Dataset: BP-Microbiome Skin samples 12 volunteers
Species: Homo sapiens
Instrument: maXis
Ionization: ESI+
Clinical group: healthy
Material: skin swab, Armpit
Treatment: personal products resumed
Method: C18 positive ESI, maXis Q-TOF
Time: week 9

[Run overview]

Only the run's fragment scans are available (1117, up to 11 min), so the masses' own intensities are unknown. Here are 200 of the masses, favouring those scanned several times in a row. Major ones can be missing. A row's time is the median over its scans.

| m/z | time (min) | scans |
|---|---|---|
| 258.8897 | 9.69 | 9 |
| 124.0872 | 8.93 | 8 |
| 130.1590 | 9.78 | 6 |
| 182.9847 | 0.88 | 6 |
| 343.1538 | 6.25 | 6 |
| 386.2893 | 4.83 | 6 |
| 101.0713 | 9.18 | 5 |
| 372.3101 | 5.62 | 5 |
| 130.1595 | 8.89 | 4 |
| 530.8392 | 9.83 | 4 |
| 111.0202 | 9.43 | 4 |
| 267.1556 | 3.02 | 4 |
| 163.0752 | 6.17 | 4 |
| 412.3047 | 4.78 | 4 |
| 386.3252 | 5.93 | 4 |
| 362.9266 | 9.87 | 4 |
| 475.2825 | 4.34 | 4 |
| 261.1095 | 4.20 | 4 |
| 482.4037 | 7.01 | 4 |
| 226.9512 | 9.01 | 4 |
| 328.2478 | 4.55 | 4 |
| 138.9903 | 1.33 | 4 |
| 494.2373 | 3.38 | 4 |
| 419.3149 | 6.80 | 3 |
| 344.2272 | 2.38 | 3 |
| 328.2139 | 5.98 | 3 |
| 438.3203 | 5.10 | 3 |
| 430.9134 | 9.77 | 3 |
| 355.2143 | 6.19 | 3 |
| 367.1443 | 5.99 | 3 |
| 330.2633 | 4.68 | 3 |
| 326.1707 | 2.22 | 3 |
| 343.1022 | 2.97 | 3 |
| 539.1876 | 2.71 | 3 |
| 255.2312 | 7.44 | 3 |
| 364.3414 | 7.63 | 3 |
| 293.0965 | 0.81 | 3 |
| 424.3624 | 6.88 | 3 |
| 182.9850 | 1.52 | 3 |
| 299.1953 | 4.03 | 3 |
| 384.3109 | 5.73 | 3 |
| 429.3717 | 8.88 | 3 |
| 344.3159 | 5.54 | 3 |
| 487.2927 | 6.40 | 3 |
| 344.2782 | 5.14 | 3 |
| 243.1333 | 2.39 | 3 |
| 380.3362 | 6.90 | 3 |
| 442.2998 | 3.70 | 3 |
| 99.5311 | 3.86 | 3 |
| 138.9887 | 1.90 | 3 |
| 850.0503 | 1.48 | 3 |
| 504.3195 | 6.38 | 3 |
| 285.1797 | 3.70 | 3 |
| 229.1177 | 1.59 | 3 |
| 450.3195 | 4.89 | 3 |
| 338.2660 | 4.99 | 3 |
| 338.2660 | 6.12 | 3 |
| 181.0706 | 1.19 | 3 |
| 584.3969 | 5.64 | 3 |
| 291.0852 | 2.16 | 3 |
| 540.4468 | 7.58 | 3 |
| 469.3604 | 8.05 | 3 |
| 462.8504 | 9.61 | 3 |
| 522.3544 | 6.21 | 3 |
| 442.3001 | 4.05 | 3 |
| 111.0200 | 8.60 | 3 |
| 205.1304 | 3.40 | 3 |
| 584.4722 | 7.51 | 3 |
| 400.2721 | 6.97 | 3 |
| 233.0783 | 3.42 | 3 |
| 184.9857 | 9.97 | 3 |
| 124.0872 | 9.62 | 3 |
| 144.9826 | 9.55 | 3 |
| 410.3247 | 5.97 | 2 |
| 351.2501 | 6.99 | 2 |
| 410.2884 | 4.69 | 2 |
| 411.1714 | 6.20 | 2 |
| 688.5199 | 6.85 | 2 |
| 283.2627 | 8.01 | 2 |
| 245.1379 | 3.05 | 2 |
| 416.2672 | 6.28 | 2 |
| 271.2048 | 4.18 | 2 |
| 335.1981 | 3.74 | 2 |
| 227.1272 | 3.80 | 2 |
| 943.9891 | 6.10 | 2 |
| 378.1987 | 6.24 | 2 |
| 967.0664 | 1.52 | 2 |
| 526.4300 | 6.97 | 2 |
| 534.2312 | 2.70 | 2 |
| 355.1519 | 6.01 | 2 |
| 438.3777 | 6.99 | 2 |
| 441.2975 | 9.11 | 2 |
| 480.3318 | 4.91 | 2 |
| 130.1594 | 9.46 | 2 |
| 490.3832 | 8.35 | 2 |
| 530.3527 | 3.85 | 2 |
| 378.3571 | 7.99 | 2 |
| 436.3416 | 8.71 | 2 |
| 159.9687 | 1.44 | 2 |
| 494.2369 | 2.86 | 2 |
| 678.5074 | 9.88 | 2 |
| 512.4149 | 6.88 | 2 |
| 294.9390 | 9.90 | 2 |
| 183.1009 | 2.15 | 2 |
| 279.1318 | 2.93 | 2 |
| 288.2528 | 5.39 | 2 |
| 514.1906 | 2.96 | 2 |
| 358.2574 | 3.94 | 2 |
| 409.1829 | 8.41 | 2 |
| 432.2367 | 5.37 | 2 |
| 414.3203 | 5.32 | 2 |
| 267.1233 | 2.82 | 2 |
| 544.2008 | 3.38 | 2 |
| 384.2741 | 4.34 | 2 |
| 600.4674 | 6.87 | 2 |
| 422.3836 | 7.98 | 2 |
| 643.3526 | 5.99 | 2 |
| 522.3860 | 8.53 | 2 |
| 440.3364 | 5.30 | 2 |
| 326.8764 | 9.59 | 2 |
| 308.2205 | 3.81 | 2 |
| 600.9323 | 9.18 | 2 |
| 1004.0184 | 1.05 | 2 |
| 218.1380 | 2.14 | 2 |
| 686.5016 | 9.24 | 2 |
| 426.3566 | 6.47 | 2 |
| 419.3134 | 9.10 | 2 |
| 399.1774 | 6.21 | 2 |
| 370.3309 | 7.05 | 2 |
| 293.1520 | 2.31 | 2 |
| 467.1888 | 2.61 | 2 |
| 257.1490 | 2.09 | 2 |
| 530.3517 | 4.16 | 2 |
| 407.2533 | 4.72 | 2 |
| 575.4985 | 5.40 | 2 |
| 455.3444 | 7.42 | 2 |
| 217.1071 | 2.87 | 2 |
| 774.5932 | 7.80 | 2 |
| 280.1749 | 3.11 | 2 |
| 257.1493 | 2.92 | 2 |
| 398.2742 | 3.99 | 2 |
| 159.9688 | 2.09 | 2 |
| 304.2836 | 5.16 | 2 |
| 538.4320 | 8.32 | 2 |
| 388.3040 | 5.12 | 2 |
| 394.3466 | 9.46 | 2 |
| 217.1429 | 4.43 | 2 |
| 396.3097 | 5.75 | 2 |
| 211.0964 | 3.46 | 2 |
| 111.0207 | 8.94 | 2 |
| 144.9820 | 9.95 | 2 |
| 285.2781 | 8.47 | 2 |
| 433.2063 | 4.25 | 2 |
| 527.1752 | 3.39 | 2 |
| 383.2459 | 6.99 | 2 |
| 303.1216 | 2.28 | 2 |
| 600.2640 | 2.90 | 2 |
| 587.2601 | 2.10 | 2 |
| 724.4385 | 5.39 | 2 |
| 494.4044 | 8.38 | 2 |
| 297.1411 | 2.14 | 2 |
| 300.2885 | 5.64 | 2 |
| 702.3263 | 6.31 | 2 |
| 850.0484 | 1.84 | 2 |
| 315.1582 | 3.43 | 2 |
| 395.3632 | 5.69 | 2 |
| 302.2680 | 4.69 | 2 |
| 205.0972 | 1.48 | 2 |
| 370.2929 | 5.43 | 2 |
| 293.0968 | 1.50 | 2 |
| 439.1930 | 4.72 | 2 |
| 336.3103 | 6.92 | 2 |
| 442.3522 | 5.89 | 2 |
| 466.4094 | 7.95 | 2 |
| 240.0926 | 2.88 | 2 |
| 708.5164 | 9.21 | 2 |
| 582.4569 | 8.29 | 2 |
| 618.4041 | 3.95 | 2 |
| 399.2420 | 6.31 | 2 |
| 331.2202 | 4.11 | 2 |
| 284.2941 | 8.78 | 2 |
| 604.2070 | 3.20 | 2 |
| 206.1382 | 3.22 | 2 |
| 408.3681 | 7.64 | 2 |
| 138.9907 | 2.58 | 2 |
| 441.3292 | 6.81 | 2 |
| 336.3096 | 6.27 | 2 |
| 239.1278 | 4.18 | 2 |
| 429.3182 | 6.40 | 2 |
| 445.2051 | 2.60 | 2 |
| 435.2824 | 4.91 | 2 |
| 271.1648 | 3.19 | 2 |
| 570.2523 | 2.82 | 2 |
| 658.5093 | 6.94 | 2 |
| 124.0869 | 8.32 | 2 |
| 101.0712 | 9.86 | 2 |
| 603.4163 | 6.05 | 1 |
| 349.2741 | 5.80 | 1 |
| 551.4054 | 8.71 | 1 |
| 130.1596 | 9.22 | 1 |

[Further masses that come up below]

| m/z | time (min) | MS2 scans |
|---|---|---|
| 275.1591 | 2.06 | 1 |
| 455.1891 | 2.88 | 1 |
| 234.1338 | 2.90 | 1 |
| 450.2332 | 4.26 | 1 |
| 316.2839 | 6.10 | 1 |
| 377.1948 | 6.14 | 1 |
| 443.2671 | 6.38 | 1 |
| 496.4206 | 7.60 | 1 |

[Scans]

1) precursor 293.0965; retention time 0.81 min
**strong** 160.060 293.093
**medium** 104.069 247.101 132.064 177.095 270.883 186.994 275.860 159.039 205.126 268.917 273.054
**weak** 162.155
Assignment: Likely EDTA, O=C(O)CN(CCN(CC(=O)O)CC(=O)O)CC(=O)O (C10H16N2O8, [M+H]+).

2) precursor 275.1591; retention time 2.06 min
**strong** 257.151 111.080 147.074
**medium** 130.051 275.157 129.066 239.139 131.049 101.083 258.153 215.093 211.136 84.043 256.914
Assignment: Tentatively N(2)-(3-hydroxy-3-methylhexanoyl)-glutamine, CCCC(C)(O)CC(=O)NC(CCC(N)=O)C(=O)O (C12H22N2O5, [M+H]+).
Assigned peaks: 84.043 = C4H6NO+; 111.080 = C7H11O+; 129.066 = C5H9N2O2+; 130.051 = C5H8NO3+; 131.049 = C9H7O+; 215.093 = C10H15O5+; 239.139 = C12H19N2O3+; 257.151 = C12H21N2O4+; 275.157 = C12H23N2O5+ precursor
Structure candidates for C12H22N2O5 [M+H]+, most likely first: N(2)-(3-hydroxy-3-methylhexanoyl)-glutamine, CCCC(C)(O)CC(=O)NC(CCC(N)=O)C(=O)O (0.57); none of these (0.43)

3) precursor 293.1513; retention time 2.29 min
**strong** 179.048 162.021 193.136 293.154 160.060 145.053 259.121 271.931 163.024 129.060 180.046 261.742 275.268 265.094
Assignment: Tentatively S-(1-hydroxy-3-methylhexan-3-yl)-cysteinylglycine, CCCC(C)(CCO)SCC(N)C(=O)NCC(=O)O or a related isomer (C12H24N2O4S, [M+H]+). This scan alone may not settle the call.
Assigned peaks: 160.060 = C6H10NO4+; 162.021 = C5H8NO3S+; 179.048 = C5H11N2O3S+; 180.046 = C9H10NOS+; 193.136 = C8H21N2OS+; 293.154 = C12H25N2O4S+ precursor

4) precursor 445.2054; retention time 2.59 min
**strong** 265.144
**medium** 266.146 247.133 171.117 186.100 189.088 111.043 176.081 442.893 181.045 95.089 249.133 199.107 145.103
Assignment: Tentatively dihydrophaseic acid 4-O-glucoside, CC(C=CC1(O)C2(C)COC1(C)CC(OC1OC(CO)C(O)C(O)C1O)C2)=CC(=O)O or a related isomer (C21H32O10, [M+H]+).
Assigned peaks: 111.043 = C6H7O2+; 171.117 = C13H15+; 247.133 = C15H19O3+; 249.133 = C11H21O6+; 265.144 = C15H21O4+

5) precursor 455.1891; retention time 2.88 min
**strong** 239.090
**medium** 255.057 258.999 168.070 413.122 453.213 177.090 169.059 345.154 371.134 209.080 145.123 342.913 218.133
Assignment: Likely Lactone G (AA-DEG), O=C1CCCCC(=O)OCCOCCO1 (C10H16O5, [2M+Na]+). This ion alone may not settle the call.
Assigned peaks: 145.123 = C8H17O2+; 371.134 = C17H23O9+

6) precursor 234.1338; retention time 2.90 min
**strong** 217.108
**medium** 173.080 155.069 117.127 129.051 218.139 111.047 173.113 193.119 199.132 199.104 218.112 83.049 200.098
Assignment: Comes out with scan 5, and the two masses fit one molecule, C10H16O5, as [2M+Na]+ there and [M+NH4]+ here. Likely Lactone G (AA-DEG), O=C1CCCCC(=O)OCCOCCO1 (C10H16O5, [M+NH4]+).
Assigned peaks: 83.049 = C5H7O+; 117.127 = C7H17O+; 155.069 = C8H11O3+; 173.080 = C8H13O4+; 217.108 = C10H17O5+
Structure candidates for C10H16O5 [M+NH4]+, most likely first: Lactone G (AA-DEG), O=C1CCCCC(=O)OCCOCCO1 (0.81); none of these (0.19)

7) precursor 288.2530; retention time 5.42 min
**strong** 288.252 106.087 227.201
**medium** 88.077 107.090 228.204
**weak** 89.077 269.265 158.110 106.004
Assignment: [M+H]+ of C16H33NO3; probably Lauryl diethanolamide, CCCCCCCCCCCC(=O)N(CCO)CCO or a near isomer. Class: Fatty Acyls. This scan alone may not settle the call.
Assigned peaks: 106.087 = C4H12NO2+; 227.201 = C14H27O2+; 288.252 = C16H34NO3+ precursor
Structure candidates for C16H33NO3 [M+H]+, most likely first: Lauryl diethanolamide, CCCCCCCCCCCC(=O)N(CCO)CCO (0.39); none of these (0.61)

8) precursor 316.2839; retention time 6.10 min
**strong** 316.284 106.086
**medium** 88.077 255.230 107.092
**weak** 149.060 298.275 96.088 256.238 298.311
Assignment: [M+H]+ of C18H37NO3; probably N,N-bis(2-hydroxyethyl)tetradecanamide, CCCCCCCCCCCCCC(=O)N(CCO)CCO or a near isomer. Class: Fatty Acyls.
Assigned peaks: 88.077 = C4H10NO+; 106.086 = C4H12NO2+; 255.230 = C16H31O2+; 298.275 = C18H36NO2+; 316.284 = C18H38NO3+ precursor

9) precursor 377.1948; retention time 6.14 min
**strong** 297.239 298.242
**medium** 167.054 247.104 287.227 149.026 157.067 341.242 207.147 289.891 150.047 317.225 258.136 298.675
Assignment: Tentatively 2-(2-dodecoxyethoxy)ethyl hydrogen sulfate, CCCCCCCCCCCCOCCOCCOS(=O)(=O)O or a related isomer (C16H34O6S, [M+Na]+). This ion alone may not settle the call.
Assigned peaks: 149.026 = C5H9O3S+; 167.054 = C5H11O6+; 297.239 = C16H34NaO3+

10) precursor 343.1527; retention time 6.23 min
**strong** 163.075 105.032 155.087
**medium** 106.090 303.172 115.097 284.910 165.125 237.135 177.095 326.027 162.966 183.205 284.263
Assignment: Likely Di(propylene glycol) dibenzoate, CC(COCC(C)OC(=O)c1ccccc1)OC(=O)c1ccccc1 (C20H22O5, [M+H]+). Much of the strong signal is not assigned to this ion.

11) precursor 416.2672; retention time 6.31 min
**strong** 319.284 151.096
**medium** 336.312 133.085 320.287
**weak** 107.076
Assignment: Tentatively 2-[2-(2-dodecoxyethoxy)ethoxy]ethyl hydrogen sulfate, CCCCCCCCCCCCOCCOCCOCCOS(=O)(=O)O or a related isomer (C18H38O7S, [M+NH4]+).
Assigned peaks: 133.085 = C6H13O3+; 151.096 = C6H15O4+; 319.284 = C18H39O4+

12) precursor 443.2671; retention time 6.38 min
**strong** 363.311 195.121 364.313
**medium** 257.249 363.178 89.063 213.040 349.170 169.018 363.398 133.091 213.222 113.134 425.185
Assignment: Tentatively CCCCCCCCCCCCOCCOCCOCCOCCOS(=O)(=O)O or a related isomer (C20H42O8S, [M+H]+). This scan alone may not settle the call.
Assigned peaks: 113.134 = C8H17+; 213.222 = C14H29O+; 257.249 = C16H33O2+; 363.311 = C20H43O5+

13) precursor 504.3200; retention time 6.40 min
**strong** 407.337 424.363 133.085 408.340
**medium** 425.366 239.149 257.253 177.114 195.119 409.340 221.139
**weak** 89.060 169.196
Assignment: Tentatively C12-alkyl-5-ethoxy-sulfate, CCCCCCCCCCCCOCCOCCOCCOCCOCCOS(=O)(=O)O or a related isomer (C22H46O9S, [M+NH4]+).
Assigned peaks: 89.060 = C4H9O2+; 133.085 = C6H13O3+; 169.196 = C12H25+; 195.119 = C12H19S+; 221.139 = C10H21O5+; 239.149 = C10H23O6+; 407.337 = C22H47O6+

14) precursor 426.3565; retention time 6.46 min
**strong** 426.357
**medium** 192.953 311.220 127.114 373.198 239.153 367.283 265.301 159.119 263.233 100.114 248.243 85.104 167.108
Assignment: Lipid: CAR 18:1 (C25H47NO4, [M+H]+). The chain is known only by its carbons and double bonds.
Assigned peaks: 311.220 = C18H31O4+; 367.283 = C22H39O4+; 426.357 = C25H48NO4+ precursor

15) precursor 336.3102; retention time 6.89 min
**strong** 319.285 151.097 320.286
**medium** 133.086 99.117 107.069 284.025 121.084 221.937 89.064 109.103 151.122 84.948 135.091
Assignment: [M+NH4]+ of C18H38O4; probably Triethylene Glycol Monododecyl Ether, CCCCCCCCCCCCOCCOCCOCCO or a near isomer. Class: Organooxygen compounds.
Assigned peaks: 99.117 = C7H15+; 107.069 = C4H11O3+; 121.084 = C5H13O3+; 151.097 = C6H15O4+; 319.285 = C18H39O4+

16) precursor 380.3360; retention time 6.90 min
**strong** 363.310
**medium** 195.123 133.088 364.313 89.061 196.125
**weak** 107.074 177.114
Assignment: [M+NH4]+ of C20H42O5; probably 3,6,9,12-Tetraoxatetracosan-1-ol, CCCCCCCCCCCCOCCOCCOCCOCCO or a near isomer. Class: Organooxygen compounds.
Assigned peaks: 195.123 = C8H19O5+; 363.310 = C20H43O5+

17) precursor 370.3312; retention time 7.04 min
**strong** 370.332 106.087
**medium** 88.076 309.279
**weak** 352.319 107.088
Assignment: Likely the lipid FA 18:1 amide of diethanolamine (C22H43NO3, [M+H]+).
Assigned peaks: 88.076 = C4H10NO+; 106.087 = C4H12NO2+; 309.279 = C20H37O2+; 352.319 = C22H42NO2+; 370.332 = C22H44NO3+ precursor

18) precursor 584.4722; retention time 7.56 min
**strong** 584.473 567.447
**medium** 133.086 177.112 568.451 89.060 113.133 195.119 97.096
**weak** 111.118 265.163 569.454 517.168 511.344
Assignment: [M+NH4]+ of C30H62O9; probably CCCCCCCCCCCCCCOCCOCCOCCOCCOCCOCCOCCOCCO or a near isomer.
Assigned peaks: 89.060 = C4H9O2+; 111.118 = C8H15+; 113.133 = C8H17+; 133.086 = C6H13O3+; 177.112 = C8H17O4+; 265.163 = C12H25O6+; 567.447 = C30H63O9+; 584.473 = C30H66NO9+ precursor

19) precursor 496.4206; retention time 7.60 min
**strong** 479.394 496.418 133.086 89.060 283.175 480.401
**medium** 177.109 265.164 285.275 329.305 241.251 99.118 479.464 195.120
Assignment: Tentatively 3,6,9,12,15,18-Hexaoxadotriacontan-1-ol, CCCCCCCCCCCCCCOCCOCCOCCOCCOCCOCCO or a related isomer (C26H54O7, [M+NH4]+).
Assigned peaks: 241.251 = C16H33O+; 265.164 = C12H25O6+; 283.175 = C12H27O7+; 479.394 = C26H55O7+; 496.418 = C26H58NO7+ precursor

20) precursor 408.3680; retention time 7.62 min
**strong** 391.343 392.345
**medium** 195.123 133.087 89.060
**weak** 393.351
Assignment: Tentatively 2-[2-[2-(2-tetradecoxyethoxy)ethoxy]ethoxy]ethanol, CCCCCCCCCCCCCCOCCOCCOCCOCCO or a related isomer (C22H46O5, [M+NH4]+). Class: Organooxygen compounds.
Assigned peaks: 195.123 = C8H19O5+; 391.343 = C22H47O5+

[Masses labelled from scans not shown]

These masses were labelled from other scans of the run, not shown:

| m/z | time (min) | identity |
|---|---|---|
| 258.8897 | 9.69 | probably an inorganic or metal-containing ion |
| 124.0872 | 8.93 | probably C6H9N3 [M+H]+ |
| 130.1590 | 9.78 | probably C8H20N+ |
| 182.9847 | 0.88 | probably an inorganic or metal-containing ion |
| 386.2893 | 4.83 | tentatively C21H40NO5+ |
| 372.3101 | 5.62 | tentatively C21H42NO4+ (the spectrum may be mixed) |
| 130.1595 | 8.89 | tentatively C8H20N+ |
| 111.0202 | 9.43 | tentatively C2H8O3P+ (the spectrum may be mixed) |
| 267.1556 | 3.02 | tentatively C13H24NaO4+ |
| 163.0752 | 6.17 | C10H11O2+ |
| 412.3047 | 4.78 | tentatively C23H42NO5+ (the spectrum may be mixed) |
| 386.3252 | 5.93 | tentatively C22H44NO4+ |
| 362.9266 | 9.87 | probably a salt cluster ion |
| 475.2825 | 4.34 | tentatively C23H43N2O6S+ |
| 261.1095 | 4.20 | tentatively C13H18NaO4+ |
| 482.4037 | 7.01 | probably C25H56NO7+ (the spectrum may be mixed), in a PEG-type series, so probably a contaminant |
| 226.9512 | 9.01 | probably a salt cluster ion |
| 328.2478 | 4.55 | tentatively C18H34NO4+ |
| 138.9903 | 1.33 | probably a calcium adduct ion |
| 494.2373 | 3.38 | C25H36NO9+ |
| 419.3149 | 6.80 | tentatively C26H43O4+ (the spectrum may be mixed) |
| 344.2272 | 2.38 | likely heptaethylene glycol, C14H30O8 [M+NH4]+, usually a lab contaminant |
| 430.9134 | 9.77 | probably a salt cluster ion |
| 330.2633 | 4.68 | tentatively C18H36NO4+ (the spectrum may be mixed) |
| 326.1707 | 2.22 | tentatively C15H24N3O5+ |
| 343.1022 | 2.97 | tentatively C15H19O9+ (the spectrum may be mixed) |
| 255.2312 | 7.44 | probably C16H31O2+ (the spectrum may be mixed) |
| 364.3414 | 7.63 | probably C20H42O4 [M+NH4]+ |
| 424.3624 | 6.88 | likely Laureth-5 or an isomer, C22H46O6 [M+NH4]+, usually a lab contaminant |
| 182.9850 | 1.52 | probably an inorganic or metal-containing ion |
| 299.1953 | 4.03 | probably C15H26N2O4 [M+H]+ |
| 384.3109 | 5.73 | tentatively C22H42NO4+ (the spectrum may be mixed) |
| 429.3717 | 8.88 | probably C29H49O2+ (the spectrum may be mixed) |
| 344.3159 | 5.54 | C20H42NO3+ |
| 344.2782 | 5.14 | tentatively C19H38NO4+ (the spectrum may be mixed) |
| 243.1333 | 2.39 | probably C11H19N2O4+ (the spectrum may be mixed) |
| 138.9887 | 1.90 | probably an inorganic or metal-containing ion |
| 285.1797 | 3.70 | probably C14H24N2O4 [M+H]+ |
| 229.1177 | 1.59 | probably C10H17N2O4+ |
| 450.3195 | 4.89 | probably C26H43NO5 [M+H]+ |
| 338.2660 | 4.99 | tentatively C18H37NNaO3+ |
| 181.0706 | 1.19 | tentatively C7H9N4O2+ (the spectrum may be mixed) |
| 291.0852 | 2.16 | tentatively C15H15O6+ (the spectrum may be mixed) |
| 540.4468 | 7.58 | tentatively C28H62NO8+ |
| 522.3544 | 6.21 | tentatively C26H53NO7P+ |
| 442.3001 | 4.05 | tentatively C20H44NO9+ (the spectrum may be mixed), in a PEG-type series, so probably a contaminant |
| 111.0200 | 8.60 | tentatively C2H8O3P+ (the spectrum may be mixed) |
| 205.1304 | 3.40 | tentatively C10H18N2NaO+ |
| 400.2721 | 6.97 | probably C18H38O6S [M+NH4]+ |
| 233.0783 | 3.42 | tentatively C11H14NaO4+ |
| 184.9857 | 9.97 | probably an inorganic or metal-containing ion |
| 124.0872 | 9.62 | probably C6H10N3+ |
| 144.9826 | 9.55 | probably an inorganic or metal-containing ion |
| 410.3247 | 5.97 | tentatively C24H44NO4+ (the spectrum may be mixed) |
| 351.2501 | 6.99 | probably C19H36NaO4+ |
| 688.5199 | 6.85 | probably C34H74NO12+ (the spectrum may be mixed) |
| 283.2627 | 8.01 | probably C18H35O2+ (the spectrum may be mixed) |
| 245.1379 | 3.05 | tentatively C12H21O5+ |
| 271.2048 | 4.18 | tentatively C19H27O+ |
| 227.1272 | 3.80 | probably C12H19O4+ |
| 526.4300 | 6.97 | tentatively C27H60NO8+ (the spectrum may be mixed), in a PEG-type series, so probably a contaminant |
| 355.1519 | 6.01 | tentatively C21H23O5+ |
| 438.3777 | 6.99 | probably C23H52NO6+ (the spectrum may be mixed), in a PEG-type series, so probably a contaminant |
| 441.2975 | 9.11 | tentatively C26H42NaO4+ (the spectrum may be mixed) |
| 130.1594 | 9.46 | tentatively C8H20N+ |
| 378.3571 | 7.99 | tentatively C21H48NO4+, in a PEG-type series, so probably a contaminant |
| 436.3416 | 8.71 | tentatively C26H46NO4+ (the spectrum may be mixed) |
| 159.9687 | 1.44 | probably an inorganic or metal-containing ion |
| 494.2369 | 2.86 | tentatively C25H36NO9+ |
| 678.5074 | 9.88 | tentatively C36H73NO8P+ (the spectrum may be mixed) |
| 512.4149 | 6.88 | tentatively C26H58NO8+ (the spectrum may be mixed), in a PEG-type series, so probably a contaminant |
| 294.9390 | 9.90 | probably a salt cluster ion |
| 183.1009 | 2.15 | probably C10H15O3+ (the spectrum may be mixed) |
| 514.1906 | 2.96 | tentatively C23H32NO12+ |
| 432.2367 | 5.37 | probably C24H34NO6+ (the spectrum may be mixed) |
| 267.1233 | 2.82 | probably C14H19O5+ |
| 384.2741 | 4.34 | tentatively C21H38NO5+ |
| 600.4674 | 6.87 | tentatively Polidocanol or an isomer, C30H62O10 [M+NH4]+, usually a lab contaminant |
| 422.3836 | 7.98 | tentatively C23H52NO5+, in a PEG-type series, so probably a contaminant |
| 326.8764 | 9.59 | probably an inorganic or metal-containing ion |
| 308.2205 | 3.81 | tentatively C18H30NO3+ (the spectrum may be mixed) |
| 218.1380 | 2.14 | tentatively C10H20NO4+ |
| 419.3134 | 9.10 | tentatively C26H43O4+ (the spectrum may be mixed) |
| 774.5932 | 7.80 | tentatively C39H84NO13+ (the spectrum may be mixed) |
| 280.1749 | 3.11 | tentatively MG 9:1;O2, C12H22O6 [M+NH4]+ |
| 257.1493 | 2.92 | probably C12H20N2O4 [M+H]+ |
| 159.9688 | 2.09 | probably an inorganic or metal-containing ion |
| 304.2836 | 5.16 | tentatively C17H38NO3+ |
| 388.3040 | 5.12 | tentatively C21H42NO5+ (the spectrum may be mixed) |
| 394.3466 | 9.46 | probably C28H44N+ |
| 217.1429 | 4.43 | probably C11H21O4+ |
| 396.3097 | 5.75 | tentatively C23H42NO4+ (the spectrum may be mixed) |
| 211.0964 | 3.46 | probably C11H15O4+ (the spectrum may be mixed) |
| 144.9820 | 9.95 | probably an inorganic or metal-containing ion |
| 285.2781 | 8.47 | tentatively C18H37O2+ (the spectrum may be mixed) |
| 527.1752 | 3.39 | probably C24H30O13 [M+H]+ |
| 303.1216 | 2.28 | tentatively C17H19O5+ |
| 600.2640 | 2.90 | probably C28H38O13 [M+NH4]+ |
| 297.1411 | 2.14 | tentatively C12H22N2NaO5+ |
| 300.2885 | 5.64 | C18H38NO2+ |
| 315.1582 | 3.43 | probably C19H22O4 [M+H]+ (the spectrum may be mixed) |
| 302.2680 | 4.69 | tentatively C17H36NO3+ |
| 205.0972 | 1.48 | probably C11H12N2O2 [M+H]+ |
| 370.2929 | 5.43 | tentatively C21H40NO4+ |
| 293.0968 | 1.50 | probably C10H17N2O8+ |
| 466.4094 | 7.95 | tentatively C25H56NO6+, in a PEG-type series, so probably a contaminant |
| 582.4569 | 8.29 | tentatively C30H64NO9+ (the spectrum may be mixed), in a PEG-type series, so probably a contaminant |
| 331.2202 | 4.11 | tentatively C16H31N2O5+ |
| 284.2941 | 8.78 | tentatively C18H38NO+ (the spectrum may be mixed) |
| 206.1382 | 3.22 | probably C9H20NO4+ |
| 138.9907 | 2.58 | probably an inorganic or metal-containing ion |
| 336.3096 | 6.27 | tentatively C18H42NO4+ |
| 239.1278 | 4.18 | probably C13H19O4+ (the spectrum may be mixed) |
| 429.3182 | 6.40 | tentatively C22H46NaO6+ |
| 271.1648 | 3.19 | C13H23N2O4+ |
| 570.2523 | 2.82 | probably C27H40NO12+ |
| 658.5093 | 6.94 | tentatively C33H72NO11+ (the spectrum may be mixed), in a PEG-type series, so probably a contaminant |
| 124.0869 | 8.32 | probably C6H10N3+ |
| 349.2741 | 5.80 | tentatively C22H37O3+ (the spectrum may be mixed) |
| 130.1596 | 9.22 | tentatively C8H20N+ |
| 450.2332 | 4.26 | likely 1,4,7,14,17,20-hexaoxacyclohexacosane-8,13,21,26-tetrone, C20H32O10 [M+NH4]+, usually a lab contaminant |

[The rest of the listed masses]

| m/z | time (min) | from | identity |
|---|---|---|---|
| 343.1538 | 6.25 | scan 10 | likely Di(propylene glycol) dibenzoate, C20H22O5 [M+H]+ (the spectrum may be mixed), usually a lab contaminant |
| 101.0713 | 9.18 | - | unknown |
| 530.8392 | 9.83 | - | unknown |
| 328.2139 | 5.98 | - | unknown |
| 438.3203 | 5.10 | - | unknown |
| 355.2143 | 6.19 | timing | probably [M+H]+ of the molecule that gives 377.1948 (tentatively 2-(2-dodecoxyethoxy)ethyl hydrogen sulfate or an isomer), usually a lab contaminant |
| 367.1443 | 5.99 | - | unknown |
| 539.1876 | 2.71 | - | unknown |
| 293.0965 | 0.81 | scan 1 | likely EDTA, C10H16N2O8 [M+H]+, usually a lab contaminant |
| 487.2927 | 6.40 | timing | probably [M+H]+ of the molecule that gives 504.3195 (tentatively C12-alkyl-5-ethoxy-sulfate or an isomer), usually a lab contaminant |
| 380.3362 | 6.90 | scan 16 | likely 3,6,9,12-Tetraoxatetracosan-1-ol or an isomer, C20H42O5 [M+NH4]+, usually a lab contaminant |
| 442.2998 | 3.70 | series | probably an ethoxylated polymer, one of a series with steps of C2H4O |
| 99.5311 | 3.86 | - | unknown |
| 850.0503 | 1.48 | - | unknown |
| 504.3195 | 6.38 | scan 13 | tentatively C12-alkyl-5-ethoxy-sulfate or an isomer, C22H46O9S [M+NH4]+, usually a lab contaminant |
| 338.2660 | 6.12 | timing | probably [M+Na]+ of the molecule that gives 316.2839 (likely N,N-bis(2-hydroxyethyl)tetradecanamide or an isomer), usually a lab contaminant |
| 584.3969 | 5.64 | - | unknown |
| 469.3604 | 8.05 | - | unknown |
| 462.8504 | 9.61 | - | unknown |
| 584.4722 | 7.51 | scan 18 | likely CCCCCCCCCCCCCCOCCOCCOCCOCCOCCOCCOCCOCCO or an isomer, C30H62O9 [M+NH4]+, usually a lab contaminant |
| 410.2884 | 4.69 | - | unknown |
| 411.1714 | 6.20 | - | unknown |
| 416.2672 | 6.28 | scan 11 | tentatively 2-[2-(2-dodecoxyethoxy)ethoxy]ethyl hydrogen sulfate or an isomer, C18H38O7S [M+NH4]+, usually a lab contaminant |
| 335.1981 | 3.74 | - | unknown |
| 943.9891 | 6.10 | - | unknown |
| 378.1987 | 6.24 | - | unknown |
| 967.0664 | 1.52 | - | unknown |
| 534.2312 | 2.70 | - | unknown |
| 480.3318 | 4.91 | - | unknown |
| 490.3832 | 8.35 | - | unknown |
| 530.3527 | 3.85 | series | probably an ethoxylated polymer, one of a series with steps of C2H4O |
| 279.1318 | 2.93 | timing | probably [M+Na]+ of the molecule that gives 257.1493 (C12H20N2O4) |
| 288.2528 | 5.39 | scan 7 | likely Lauryl diethanolamide or an isomer, C16H33NO3 [M+H]+, usually a lab contaminant |
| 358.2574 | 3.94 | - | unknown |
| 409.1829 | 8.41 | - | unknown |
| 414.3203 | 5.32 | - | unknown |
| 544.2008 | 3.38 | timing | probably [M+NH4]+ of the molecule that gives 527.1752 (C24H30O13) |
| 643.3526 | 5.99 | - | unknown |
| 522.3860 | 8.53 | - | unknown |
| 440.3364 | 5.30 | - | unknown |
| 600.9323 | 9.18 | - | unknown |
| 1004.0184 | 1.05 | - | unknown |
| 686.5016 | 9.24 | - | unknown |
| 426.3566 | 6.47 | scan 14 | CAR 18:1, C25H47NO4 [M+H]+ |
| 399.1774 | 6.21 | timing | probably [M+2Na-H]+ of the molecule that gives 377.1948 (tentatively 2-(2-dodecoxyethoxy)ethyl hydrogen sulfate or an isomer), usually a lab contaminant |
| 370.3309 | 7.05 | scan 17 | likely FA 18:1 amide of diethanolamine, C22H43NO3 [M+H]+, usually a lab contaminant |
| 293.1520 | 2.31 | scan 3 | tentatively S-(1-hydroxy-3-methylhexan-3-yl)-cysteinylglycine or an isomer, C12H24N2O4S [M+H]+ |
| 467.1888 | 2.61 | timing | probably [M+Na]+ of the molecule that gives 445.2051 (tentatively dihydrophaseic acid 4-O-glucoside or an isomer) |
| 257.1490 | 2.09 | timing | probably [M+H-H2O]+ of the molecule that gives 275.1591 (tentatively N(2)-(3-hydroxy-3-methylhexanoyl)-glutamine) |
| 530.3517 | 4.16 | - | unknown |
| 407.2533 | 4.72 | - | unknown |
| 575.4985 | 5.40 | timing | probably [2M+H]+ of the molecule that gives 288.2528 (likely Lauryl diethanolamide or an isomer), usually a lab contaminant |
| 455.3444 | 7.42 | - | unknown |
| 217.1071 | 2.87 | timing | probably [M+H]+ of the molecule that gives 234.1338 (likely Lactone G (AA-DEG)), usually a lab contaminant |
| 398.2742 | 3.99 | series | probably an ethoxylated polymer, one of a series with steps of C2H4O |
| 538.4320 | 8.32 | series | probably an ethoxylated polymer, one of a series with steps of C2H4O |
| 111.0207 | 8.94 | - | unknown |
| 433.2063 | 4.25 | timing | probably [M+H]+ of the molecule that gives 450.2332 (C20H32O10), usually a lab contaminant |
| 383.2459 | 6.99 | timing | probably [M+H]+ of the molecule that gives 400.2721 (C18H38O6S) |
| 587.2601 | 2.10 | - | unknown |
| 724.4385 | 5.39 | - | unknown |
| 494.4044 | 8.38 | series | probably an ethoxylated polymer, one of a series with steps of C2H4O |
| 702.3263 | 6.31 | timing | probably [2M+NH4]+ of the molecule that gives 343.1538 (likely Di(propylene glycol) dibenzoate), usually a lab contaminant |
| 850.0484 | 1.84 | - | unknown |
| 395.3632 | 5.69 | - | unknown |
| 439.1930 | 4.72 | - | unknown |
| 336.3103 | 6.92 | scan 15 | likely Triethylene Glycol Monododecyl Ether or an isomer, C18H38O4 [M+NH4]+, usually a lab contaminant |
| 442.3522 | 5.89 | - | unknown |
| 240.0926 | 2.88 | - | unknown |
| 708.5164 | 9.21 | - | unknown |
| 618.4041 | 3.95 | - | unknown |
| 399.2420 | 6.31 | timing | probably [M+H]+ of the molecule that gives 416.2672 (C18H38O7S), usually a lab contaminant |
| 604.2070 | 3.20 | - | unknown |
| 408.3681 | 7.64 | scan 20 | tentatively 2-[2-[2-(2-tetradecoxyethoxy)ethoxy]ethoxy]ethanol or an isomer, C22H46O5 [M+NH4]+, usually a lab contaminant |
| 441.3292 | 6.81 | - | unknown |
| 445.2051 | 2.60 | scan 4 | tentatively dihydrophaseic acid 4-O-glucoside or an isomer, C21H32O10 [M+H]+ |
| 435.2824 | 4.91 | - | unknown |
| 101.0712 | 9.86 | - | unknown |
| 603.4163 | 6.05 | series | probably an ethoxylated polymer, one of a series with steps of C2H4O |
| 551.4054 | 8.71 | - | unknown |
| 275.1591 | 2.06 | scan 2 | tentatively N(2)-(3-hydroxy-3-methylhexanoyl)-glutamine, C12H22N2O5 [M+H]+ |
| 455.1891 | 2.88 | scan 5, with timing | probably [2M+Na]+ of the molecule that gives 234.1338 (likely Lactone G (AA-DEG)), usually a lab contaminant |
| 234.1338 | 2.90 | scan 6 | likely Lactone G (AA-DEG), C10H16O5 [M+NH4]+, usually a lab contaminant |
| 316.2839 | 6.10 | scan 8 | likely N,N-bis(2-hydroxyethyl)tetradecanamide or an isomer, C18H37NO3 [M+H]+, usually a lab contaminant |
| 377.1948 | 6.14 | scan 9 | tentatively 2-(2-dodecoxyethoxy)ethyl hydrogen sulfate or an isomer, C16H34O6S [M+Na]+, usually a lab contaminant |
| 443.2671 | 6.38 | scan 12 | tentatively CCCCCCCCCCCCOCCOCCOCCOCCOS(=O)(=O)O or an isomer, C20H42O8S [M+H]+, usually a lab contaminant |
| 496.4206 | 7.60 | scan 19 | tentatively 3,6,9,12,15,18-Hexaoxadotriacontan-1-ol or an isomer, C26H54O7 [M+NH4]+, usually a lab contaminant |

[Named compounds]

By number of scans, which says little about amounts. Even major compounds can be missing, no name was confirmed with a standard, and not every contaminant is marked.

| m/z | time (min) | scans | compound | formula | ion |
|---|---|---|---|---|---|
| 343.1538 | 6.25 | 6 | likely Di(propylene glycol) dibenzoate (the spectrum may be mixed), usually a lab contaminant | C20H22O5 | [M+H]+ |
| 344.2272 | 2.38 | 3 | likely heptaethylene glycol, usually a lab contaminant | C14H30O8 | [M+NH4]+ |
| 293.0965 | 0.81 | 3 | likely EDTA, usually a lab contaminant | C10H16N2O8 | [M+H]+ |
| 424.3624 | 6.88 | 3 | likely Laureth-5 or an isomer, usually a lab contaminant | C22H46O6 | [M+NH4]+ |
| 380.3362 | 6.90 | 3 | likely 3,6,9,12-Tetraoxatetracosan-1-ol or an isomer, usually a lab contaminant | C20H42O5 | [M+NH4]+ |
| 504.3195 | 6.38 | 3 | tentatively C12-alkyl-5-ethoxy-sulfate or an isomer, usually a lab contaminant | C22H46O9S | [M+NH4]+ |
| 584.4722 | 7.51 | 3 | likely CCCCCCCCCCCCCCOCCOCCOCCOCCOCCOCCOCCOCCO or an isomer, usually a lab contaminant | C30H62O9 | [M+NH4]+ |
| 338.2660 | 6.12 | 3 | likely N,N-bis(2-hydroxyethyl)tetradecanamide or an isomer, usually a lab contaminant | C18H37NO3 | probably [M+Na]+ |
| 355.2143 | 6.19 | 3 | tentatively 2-(2-dodecoxyethoxy)ethyl hydrogen sulfate or an isomer, usually a lab contaminant | C16H34O6S | probably [M+H]+ |
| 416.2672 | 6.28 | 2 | tentatively 2-[2-(2-dodecoxyethoxy)ethoxy]ethyl hydrogen sulfate or an isomer, usually a lab contaminant | C18H38O7S | [M+NH4]+ |
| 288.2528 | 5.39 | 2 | likely Lauryl diethanolamide or an isomer, usually a lab contaminant | C16H33NO3 | [M+H]+ |
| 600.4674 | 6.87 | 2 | tentatively Polidocanol or an isomer, usually a lab contaminant | C30H62O10 | [M+NH4]+ |
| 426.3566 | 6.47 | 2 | CAR 18:1 | C25H47NO4 | [M+H]+ |
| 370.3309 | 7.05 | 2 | likely FA 18:1 amide of diethanolamine, usually a lab contaminant | C22H43NO3 | [M+H]+ |
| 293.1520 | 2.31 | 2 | tentatively S-(1-hydroxy-3-methylhexan-3-yl)-cysteinylglycine or an isomer | C12H24N2O4S | [M+H]+ |
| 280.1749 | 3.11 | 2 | tentatively MG 9:1;O2 | C12H22O6 | [M+NH4]+ |
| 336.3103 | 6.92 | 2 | likely Triethylene Glycol Monododecyl Ether or an isomer, usually a lab contaminant | C18H38O4 | [M+NH4]+ |
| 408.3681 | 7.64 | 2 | tentatively 2-[2-[2-(2-tetradecoxyethoxy)ethoxy]ethoxy]ethanol or an isomer, usually a lab contaminant | C22H46O5 | [M+NH4]+ |
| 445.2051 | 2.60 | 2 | tentatively dihydrophaseic acid 4-O-glucoside or an isomer | C21H32O10 | [M+H]+ |
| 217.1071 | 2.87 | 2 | likely Lactone G (AA-DEG), usually a lab contaminant | C10H16O5 | probably [M+H]+ |
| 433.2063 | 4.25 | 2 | likely 1,4,7,14,17,20-hexaoxacyclohexacosane-8,13,21,26-tetrone, usually a lab contaminant | C20H32O10 | probably [M+H]+ |
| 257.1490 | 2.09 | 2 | tentatively N(2)-(3-hydroxy-3-methylhexanoyl)-glutamine | C12H22N2O5 | probably [M+H-H2O]+ |
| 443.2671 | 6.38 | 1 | tentatively CCCCCCCCCCCCOCCOCCOCCOCCOS(=O)(=O)O or an isomer, usually a lab contaminant | C20H42O8S | [M+H]+ |
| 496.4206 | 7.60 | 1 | tentatively 3,6,9,12,15,18-Hexaoxadotriacontan-1-ol or an isomer, usually a lab contaminant | C26H54O7 | [M+NH4]+ |